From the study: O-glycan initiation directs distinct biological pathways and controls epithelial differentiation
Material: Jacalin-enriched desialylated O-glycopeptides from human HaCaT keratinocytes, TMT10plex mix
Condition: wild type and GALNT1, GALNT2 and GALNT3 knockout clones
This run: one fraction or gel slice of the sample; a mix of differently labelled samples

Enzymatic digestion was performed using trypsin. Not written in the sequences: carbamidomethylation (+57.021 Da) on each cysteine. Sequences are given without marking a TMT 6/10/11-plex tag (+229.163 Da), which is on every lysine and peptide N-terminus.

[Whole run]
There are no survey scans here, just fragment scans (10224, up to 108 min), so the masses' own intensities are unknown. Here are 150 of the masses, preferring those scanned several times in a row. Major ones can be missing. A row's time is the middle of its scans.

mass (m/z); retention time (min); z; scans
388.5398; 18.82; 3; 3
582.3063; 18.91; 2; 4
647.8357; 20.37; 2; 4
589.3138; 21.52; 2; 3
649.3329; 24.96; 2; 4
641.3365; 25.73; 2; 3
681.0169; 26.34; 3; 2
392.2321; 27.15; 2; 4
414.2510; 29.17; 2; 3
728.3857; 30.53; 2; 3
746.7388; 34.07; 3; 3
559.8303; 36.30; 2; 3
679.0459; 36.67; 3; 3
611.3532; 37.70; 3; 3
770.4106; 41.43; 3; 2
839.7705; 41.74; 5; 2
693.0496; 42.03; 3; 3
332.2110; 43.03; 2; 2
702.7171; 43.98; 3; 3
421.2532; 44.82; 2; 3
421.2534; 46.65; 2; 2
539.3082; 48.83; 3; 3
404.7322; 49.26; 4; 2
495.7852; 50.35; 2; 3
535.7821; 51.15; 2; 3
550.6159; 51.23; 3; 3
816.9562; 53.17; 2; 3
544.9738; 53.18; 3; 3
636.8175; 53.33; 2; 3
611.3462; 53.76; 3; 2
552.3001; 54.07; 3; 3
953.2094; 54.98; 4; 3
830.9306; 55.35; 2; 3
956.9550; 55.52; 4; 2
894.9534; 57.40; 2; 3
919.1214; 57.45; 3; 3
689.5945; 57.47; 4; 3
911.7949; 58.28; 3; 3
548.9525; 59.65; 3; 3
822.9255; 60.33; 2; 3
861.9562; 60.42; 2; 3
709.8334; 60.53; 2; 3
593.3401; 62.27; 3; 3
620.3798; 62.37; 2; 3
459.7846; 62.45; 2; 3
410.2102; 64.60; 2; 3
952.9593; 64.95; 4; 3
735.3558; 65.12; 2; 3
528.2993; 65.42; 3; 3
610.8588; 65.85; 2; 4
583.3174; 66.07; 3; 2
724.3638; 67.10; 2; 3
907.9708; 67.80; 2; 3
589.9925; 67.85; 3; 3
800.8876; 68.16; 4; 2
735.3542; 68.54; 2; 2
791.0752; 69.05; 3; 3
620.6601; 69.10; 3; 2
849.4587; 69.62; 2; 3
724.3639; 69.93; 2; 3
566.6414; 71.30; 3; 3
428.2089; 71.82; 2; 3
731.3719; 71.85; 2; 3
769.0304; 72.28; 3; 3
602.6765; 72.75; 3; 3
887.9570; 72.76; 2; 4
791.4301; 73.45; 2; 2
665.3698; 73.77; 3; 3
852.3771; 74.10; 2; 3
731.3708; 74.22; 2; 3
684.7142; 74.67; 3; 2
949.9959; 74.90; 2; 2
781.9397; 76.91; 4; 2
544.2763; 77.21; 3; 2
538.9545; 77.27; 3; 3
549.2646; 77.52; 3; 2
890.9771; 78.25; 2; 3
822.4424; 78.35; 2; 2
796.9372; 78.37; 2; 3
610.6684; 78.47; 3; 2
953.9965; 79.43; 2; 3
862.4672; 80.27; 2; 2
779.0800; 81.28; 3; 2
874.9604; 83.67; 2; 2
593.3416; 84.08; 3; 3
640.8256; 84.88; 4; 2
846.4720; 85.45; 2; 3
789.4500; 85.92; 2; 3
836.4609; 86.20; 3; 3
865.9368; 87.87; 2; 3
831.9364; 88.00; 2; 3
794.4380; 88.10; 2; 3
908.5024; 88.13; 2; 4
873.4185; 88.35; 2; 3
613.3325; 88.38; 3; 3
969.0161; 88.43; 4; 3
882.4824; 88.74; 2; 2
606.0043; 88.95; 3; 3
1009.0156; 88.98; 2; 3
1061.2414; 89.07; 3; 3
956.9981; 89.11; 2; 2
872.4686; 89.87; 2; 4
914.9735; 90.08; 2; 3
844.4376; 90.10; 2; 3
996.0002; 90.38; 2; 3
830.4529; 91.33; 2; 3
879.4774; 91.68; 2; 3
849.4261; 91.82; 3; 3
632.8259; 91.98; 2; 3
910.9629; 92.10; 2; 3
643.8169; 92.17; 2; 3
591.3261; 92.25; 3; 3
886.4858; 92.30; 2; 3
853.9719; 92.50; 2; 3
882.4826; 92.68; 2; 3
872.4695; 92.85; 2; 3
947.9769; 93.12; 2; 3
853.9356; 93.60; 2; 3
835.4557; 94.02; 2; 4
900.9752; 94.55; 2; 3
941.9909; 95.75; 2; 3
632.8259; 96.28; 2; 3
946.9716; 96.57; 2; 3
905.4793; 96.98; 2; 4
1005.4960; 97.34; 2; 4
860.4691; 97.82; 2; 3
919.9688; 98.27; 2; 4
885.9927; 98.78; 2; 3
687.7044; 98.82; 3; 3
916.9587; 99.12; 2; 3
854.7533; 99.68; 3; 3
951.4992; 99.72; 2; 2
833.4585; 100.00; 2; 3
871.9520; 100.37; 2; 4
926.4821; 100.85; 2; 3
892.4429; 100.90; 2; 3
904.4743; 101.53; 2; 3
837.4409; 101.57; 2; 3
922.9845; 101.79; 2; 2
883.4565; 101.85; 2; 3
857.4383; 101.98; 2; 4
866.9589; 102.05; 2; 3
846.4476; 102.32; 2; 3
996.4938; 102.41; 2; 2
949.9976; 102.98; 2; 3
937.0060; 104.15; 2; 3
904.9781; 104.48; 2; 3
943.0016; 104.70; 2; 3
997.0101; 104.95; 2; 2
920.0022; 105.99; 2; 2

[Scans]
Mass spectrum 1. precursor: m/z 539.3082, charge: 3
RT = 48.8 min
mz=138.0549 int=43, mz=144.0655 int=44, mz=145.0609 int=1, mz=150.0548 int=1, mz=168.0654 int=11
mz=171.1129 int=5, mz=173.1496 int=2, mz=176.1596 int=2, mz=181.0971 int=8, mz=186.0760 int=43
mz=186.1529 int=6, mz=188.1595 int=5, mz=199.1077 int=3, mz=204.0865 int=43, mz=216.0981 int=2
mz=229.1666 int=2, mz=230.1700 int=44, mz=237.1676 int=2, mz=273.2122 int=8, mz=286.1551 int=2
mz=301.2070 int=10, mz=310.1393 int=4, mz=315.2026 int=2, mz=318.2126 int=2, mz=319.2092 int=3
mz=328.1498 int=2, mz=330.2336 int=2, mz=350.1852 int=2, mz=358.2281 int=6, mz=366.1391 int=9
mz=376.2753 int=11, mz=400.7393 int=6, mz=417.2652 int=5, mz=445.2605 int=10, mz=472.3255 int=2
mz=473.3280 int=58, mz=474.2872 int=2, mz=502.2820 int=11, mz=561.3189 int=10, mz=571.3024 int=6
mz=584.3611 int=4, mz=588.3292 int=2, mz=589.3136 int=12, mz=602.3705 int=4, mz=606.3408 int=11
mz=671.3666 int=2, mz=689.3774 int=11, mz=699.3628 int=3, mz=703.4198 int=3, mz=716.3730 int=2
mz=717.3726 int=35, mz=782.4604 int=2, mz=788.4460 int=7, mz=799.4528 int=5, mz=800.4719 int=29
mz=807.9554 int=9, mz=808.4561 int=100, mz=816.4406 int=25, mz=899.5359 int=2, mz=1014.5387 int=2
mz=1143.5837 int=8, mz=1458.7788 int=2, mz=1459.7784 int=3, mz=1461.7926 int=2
Interpreted peaks: whole tag = 230.1700; y2^2 = 237.1676; a1 = 273.2122; b1 = 301.2070; int(PTE-H2O) = 310.1393; int(PTE) = 328.1498; a2 = 330.2336; b2 = 358.2281; y1 = 376.2753; y5^2 = 400.7393; a3 = 417.2652; b3 = 445.2605; y2 = 473.3280; a4 = 474.2872; b4 = 502.2820; a5 = 561.3189; b5-H2O = 571.3024; y3-H2O = 584.3611; b5 = 589.3136; y3 = 602.3705; a6 = 689.3774; b6-H2O = 699.3628; y4 = 703.4198; b6 = 717.3726; y5-H2O = 782.4604; a7 = 788.4460; y5 = 800.4719; prec^2 = 808.4561; b7 = 816.4406; y6 = 899.5359; b9 = 1014.5387; b10 = 1143.5837
Best match: AGSGSQVPTEPK (99%)
Protein: Syndecan-4 (SDC4, P31431)

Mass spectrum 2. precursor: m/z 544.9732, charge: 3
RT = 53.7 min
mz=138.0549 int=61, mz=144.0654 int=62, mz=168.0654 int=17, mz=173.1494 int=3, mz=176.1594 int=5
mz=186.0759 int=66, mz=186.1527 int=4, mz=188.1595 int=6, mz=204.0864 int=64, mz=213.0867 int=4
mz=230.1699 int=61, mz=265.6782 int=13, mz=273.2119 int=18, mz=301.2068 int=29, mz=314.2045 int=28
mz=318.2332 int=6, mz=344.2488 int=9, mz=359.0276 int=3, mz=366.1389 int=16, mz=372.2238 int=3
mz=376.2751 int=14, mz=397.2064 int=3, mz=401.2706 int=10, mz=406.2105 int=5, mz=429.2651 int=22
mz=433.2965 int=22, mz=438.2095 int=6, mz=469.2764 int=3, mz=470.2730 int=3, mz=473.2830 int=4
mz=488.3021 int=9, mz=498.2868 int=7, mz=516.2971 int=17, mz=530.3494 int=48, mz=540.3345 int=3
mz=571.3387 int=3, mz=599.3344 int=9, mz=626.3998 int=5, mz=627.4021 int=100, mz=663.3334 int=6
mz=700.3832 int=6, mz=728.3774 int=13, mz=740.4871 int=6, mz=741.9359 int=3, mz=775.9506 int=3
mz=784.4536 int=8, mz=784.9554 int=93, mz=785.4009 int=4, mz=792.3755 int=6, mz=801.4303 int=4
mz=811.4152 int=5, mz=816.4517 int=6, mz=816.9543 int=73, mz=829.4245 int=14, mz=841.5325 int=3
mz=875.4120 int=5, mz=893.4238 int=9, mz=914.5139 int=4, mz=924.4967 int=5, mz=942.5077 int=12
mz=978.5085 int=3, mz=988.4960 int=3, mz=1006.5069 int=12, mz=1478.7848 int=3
Interpreted peaks: whole tag = 230.1699; y3^2 = 265.6782; a1 = 273.2119; b1 = 301.2068; y4^2 = 314.2045; y1 = 376.2751; a2 = 401.2706; b2 = 429.2651; y2 = 433.2965; a3 = 488.3021; b3-H2O = 498.2868; b3 = 516.2971; y3 = 530.3494; b4-CH4SO = 599.3344; y4 = 627.4021; b4 = 663.3334; b5-CH4SO = 728.3774; y5 = 740.4871; b5 = 792.3755; prec^2 = 816.9543; b6-CH4SO = 829.4245; y6 = 841.5325; b6-H2O = 875.4120; b6 = 893.4238; b7-CH4SO = 942.5077; a7 = 978.5085; b7-H2O = 988.4960; b7 = 1006.5069
Best match: AQSM(ox)ETLPPGK (99%)
Protein: Polypeptide N-acetylgalactosaminyltransferase 2 (GALNT2, Q10471)

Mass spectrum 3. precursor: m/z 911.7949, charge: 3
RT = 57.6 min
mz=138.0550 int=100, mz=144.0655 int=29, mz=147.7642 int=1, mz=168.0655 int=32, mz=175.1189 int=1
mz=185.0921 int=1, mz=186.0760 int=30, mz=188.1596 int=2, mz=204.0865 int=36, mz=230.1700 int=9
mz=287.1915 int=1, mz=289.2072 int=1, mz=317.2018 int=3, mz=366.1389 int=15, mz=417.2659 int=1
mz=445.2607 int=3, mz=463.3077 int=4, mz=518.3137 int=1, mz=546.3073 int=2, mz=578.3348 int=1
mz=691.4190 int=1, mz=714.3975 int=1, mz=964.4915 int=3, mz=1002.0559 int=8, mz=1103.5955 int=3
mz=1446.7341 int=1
Interpreted peaks: HexNAc fragment = 138.0550; HexNAc fragment = 144.0655; HexNAc-2H2O = 168.0655; int(PS) = 185.0921; HexNAc-H2O = 186.0760; HexNAc = 204.0865; whole tag = 230.1700; a1 = 289.2072; b1 = 317.2018; HexHexNAc = 366.1389; a2 = 417.2659; b2 = 445.2607; y2 = 463.3077; a3 = 518.3137; b3 = 546.3073; y3 = 578.3348; y4 = 691.4190; b5 = 714.3975; Y0^2 = 1002.0559; Y1^2 = 1103.5955
Best match: SQTPAPSSEVVLDSK with O-linked sugar of composition HexNAc2Hex2 (+730.264 Da) (unlocalised) (90%)
Protein: Golgi membrane protein 1 (GOLM1, Q8NBJ4)

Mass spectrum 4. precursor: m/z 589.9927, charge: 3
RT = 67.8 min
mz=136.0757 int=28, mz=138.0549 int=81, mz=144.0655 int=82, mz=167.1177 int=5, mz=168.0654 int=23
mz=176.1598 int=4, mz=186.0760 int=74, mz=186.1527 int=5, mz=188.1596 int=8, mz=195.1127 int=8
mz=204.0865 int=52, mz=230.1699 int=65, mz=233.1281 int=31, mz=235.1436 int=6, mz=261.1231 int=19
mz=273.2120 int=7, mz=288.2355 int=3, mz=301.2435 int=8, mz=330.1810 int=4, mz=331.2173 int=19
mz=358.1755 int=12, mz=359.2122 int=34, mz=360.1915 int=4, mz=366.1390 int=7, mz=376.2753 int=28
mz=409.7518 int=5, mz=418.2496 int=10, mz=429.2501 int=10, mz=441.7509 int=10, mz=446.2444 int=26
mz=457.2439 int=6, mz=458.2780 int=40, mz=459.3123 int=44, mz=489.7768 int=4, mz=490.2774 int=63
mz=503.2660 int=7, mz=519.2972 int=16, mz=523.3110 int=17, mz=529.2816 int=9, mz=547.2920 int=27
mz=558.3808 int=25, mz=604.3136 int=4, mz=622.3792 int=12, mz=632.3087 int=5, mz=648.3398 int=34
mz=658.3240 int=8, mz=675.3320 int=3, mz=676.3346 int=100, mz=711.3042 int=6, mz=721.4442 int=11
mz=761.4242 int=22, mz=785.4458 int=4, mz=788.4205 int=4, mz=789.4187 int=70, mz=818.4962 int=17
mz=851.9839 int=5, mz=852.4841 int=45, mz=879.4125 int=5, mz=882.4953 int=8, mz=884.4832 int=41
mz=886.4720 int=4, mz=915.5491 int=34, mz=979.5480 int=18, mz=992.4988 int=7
Interpreted peaks: Y immonium = 136.0757; whole tag = 230.1699; a1 = 331.2173; int(PPY) = 358.1755; b1 = 359.2122; int(PYV) = 360.1915; y1 = 376.2753; y5-CH4SO^2 = 409.7518; a2 = 418.2496; y5^2 = 441.7509; b2 = 446.2444; int(PPYV) = 457.2439; y6-CH4SO^2 = 458.2780; y2-CH4SO = 459.3123; y6^2 = 490.2774; a3 = 519.2972; y2 = 523.3110; b3-H2O = 529.2816; b3 = 547.2920; y3-CH4SO = 558.3808; y3 = 622.3792; a4 = 648.3398; b4-H2O = 658.3240; b4 = 676.3346; y4-CH4SO = 721.4442; a5 = 761.4242; y4 = 785.4458; b5 = 789.4187; y5-CH4SO = 818.4962; y5 = 882.4953; prec^2 = 884.4832; b6 = 886.4720; y6-CH4SO = 915.5491; y6 = 979.5480
Best match: ESTEIPPYVM(ox)K (99%)
Protein: TM2 domain-containing protein 3 (TM2D3, Q9BRN9)

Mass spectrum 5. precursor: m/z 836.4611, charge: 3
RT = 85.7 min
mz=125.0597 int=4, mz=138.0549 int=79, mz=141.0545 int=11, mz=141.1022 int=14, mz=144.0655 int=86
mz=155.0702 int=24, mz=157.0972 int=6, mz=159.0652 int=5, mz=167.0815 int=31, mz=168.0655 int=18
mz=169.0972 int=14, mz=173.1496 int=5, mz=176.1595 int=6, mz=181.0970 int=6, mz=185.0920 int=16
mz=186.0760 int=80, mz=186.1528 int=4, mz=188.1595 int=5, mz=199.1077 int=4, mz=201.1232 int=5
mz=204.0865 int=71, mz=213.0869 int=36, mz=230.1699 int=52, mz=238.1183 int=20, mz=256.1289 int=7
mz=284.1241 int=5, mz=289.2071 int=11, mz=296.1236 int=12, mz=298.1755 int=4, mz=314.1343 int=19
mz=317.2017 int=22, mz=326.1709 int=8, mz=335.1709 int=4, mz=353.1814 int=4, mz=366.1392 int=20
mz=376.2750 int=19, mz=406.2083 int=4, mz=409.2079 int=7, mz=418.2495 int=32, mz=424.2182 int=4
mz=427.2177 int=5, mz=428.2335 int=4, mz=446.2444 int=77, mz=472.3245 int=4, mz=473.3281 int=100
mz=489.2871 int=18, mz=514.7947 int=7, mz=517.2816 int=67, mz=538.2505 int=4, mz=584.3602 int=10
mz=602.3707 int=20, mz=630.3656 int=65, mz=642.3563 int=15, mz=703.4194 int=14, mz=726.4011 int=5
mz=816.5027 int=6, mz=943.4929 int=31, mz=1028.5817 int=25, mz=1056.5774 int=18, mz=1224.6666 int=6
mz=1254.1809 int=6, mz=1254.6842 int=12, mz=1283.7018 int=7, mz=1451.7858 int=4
Interpreted peaks: int(PA-CO) = 141.1022; int(PS-CO) = 157.0972; int(PS-H2O) = 167.0815; int(PA) = 169.0972; int(PT-H2O) = 181.0970; int(PS) = 185.0920; int(PT) = 199.1077; int(PD) = 213.0869; whole tag = 230.1699; int(APS-H2O) = 238.1183; int(APS) = 256.1289; int(APD) = 284.1241; a1 = 289.2071; int(PTD-H2O) = 296.1236; int(PTD) = 314.1343; b1 = 317.2017; int(DLP) = 326.1709; int(PAPS) = 353.1814; y1 = 376.2750; a2 = 418.2495; int(PAPSA) = 424.2182; int(LPTD) = 427.2177; b2-H2O = 428.2335; b2 = 446.2444; y2 = 473.3281; a3 = 489.2871; y7^2 = 514.7947; b3 = 517.2816; y3-H2O = 584.3602; y3 = 602.3707; b4 = 630.3656; y10^2 = 642.3563; y4 = 703.4194; y12^2 = 726.4011; y5 = 816.5027; b7 = 943.4929; y7 = 1028.5817; b8 = 1056.5774; b10 = 1224.6666; prec^2 = 1254.1809; prec^2 M+1 = 1254.6842; y10 = 1283.7018; y12 = 1451.7858
Best match: SEALPTDLPAPSAPDLTEPK (99%)
Protein: Glucosidase 2 subunit beta (PRKCSH, P14314)

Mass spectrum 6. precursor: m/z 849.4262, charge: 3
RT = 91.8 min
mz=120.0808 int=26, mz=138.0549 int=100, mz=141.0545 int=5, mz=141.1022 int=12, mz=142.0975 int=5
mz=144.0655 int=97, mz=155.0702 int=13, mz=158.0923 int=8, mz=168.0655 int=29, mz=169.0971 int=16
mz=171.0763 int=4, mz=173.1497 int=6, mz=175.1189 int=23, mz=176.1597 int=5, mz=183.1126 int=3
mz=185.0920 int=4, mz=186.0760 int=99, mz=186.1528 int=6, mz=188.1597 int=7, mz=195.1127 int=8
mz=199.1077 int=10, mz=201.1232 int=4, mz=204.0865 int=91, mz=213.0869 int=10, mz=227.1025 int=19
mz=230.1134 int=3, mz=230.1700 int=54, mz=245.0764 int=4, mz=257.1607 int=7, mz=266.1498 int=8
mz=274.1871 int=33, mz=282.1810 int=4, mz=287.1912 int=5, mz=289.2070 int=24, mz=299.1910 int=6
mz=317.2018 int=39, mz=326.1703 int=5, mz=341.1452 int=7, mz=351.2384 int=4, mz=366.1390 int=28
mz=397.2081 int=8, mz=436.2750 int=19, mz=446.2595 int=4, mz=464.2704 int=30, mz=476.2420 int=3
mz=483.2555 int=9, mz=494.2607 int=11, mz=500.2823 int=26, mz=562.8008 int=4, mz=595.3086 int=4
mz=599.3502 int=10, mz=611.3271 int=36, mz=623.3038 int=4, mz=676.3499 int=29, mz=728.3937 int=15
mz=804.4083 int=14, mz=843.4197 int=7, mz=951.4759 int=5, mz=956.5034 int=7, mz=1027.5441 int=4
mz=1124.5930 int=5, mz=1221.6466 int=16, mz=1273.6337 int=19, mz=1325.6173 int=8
Interpreted peaks: F immonium = 120.0808; y1-NH3 = 158.0923; y1 = 175.1189; whole tag = 230.1700; y2-NH3 = 257.1607; int(PPA) = 266.1498; y2 = 274.1871; int(PAL) = 282.1810; a1 = 289.2070; b1 = 317.2018; int(EVP) = 326.1703; int(PDQ) = 341.1452; int(PALD) = 397.2081; a2 = 436.2750; b2-H2O = 446.2595; b2 = 464.2704; y4-NH3 = 483.2555; int(PPALD) = 494.2607; y4 = 500.2823; y10^2 = 562.8008; y5 = 599.3502; y11^2 = 611.3271; int(PPALDE) = 623.3038; b4 = 676.3499; y6 = 728.3937; b5 = 804.4083; y7 = 843.4197; b6 = 951.4759; y8 = 956.5034; y9 = 1027.5441; y10 = 1124.5930; y11 = 1221.6466; prec^2 = 1273.6337; b10 = 1325.6173
Best match: SFPDQFSTGEPPALDEVPEVR (99%)
Protein: Carboxypeptidase D (CPD, O75976)

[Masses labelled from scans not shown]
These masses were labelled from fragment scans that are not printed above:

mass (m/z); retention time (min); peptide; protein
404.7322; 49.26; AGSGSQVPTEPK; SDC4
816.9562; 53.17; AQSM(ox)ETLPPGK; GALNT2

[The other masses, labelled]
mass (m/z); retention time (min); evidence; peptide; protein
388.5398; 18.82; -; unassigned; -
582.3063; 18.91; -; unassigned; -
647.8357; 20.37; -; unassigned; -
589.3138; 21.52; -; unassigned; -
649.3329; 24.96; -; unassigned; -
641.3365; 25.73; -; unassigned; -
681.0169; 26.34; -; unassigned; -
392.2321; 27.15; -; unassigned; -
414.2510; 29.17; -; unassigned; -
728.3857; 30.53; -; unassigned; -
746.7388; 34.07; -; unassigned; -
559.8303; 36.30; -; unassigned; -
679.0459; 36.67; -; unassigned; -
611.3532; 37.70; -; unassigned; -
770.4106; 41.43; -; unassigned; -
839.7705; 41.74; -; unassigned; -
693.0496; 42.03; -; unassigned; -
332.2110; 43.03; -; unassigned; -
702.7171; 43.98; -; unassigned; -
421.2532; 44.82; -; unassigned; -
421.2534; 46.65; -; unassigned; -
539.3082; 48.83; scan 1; AGSGSQVPTEPK; SDC4
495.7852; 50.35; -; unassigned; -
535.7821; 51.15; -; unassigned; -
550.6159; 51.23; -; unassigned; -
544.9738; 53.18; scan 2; AQSM(ox)ETLPPGK; GALNT2
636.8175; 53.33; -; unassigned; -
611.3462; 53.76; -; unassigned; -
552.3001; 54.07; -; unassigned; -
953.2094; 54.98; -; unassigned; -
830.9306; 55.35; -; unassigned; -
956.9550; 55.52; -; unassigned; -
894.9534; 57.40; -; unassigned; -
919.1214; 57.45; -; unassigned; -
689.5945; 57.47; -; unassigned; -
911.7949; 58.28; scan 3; SQTPAPSSEVVLDSK with O-linked sugar of composition HexNAc2Hex2 (+730.264 Da); the site is not settled; GOLM1
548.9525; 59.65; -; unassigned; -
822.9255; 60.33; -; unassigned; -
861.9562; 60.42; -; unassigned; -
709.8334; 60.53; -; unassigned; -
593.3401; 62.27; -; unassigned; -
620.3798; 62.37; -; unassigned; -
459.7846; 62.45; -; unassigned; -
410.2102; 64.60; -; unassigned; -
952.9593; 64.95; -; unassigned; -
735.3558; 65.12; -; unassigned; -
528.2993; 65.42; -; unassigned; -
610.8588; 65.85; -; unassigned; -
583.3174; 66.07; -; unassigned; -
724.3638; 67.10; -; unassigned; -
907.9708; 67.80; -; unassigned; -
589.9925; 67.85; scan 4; ESTEIPPYVM(ox)K; TM2D3
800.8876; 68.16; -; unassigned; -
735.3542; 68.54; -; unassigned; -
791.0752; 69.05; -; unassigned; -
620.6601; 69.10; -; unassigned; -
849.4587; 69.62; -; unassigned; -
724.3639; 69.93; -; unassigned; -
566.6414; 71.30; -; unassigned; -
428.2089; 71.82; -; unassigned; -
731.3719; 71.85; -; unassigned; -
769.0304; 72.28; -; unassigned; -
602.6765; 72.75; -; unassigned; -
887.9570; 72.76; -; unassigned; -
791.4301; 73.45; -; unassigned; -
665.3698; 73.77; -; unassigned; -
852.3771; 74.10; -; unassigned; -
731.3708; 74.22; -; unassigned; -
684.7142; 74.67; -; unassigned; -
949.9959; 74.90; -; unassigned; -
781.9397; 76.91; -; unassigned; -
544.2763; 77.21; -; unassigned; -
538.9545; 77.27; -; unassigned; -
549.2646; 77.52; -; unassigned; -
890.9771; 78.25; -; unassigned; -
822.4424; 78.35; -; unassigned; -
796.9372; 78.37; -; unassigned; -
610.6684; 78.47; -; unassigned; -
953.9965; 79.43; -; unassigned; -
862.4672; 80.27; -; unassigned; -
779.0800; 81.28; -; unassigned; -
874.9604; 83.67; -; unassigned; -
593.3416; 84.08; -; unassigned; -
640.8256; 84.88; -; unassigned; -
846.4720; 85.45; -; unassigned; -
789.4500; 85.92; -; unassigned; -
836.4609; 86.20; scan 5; SEALPTDLPAPSAPDLTEPK; PRKCSH
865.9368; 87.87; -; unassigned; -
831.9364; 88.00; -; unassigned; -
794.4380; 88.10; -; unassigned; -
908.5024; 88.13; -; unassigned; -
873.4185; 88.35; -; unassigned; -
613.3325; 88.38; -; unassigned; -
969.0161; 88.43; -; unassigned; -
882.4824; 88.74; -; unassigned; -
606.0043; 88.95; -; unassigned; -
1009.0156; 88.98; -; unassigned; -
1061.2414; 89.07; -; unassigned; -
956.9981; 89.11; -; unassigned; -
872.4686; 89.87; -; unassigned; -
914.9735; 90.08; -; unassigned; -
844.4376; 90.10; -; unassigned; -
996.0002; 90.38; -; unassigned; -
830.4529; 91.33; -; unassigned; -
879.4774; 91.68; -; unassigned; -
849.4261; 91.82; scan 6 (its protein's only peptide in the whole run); SFPDQFSTGEPPALDEVPEVR; CPD (rests on one peptide)
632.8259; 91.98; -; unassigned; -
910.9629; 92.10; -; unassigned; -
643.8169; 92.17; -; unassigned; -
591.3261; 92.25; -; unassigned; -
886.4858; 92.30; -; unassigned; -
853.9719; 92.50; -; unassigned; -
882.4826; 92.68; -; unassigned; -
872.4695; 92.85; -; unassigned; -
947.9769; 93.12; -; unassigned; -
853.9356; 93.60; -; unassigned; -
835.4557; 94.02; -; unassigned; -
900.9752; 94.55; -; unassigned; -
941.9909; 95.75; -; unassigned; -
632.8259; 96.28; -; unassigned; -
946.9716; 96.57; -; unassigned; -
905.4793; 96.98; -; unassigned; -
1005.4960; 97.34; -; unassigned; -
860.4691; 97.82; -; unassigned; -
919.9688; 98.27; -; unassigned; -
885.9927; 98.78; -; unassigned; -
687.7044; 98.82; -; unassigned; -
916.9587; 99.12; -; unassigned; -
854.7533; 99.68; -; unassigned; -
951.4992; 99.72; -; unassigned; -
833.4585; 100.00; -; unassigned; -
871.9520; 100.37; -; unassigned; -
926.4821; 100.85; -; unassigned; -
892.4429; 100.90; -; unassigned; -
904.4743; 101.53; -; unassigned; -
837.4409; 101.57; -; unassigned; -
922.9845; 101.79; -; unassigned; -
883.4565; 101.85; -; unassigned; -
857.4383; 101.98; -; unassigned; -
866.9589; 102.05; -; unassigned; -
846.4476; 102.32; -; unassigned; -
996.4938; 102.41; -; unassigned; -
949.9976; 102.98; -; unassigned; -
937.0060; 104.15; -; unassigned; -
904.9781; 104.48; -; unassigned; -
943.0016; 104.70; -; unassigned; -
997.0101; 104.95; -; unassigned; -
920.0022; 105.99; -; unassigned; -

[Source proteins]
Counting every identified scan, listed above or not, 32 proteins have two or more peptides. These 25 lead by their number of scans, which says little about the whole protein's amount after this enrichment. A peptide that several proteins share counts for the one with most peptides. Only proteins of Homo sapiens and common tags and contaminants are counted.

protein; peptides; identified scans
Polypeptide N-acetylgalactosaminyltransferase 2 (GALNT2, Q10471); 3; 21
Trans-Golgi network integral membrane protein 2 (TGOLN2, O43493); 9; 19
Golgi membrane protein 1 (GOLM1, Q8NBJ4); 5; 18
Syndecan-4 (SDC4, P31431); 3; 17
Glucosidase 2 subunit beta (PRKCSH, P14314); 2; 15
Nucleobindin-1 (NUCB1, Q02818); 4; 14
Solute carrier family 38 member 10 (SLC38A10, Q9HBR0); 5; 11
Ephrin-B1 (EFNB1, P98172); 4; 9
Cathepsin D (CTSD, P07339); 3; 9
TM2 domain-containing protein 3 (TM2D3, Q9BRN9); 2; 9
Prolow-density lipoprotein receptor-related protein 1 (LRP1, Q07954); 6; 8
Endoplasmic reticulum resident protein 44 (ERP44, Q9BS26); 3; 8
Transferrin receptor protein 1 (TFRC, P02786); 2; 6
Kunitz-type protease inhibitor 1 (SPINT1, O43278); 2; 6
Endoplasmic reticulum mannosyl-oligosaccharide 1,2-alpha-mannosidase (MAN1B1, Q9UKM7); 3; 5
Golgi integral membrane protein 4 (GOLIM4, O00461); 3; 5
Endoplasmic reticulum-Golgi intermediate compartment protein 2 (ERGIC2, Q96RQ1); 2; 4
Protein shisa-5 (SHISA5, Q8N114); 2; 4
Syndecan-1 (SDC1, P18827); 3; 3
Low-density lipoprotein receptor-related protein 11 (LRP11, Q86VZ4); 2; 3
Collagen alpha-1(XVII) chain (COL17A1, Q9UMD9); 2; 3
Nectin-1 (NECTIN1, Q15223); 2; 3
Fibroblast growth factor-binding protein 1 (FGFBP1, Q14512); 2; 2
Multiple epidermal growth factor-like domains protein 9 (MEGF9, Q9H1U4); 2; 2
Polypeptide N-acetylgalactosaminyltransferase 5 (GALNT5, Q7Z7M9); 2; 2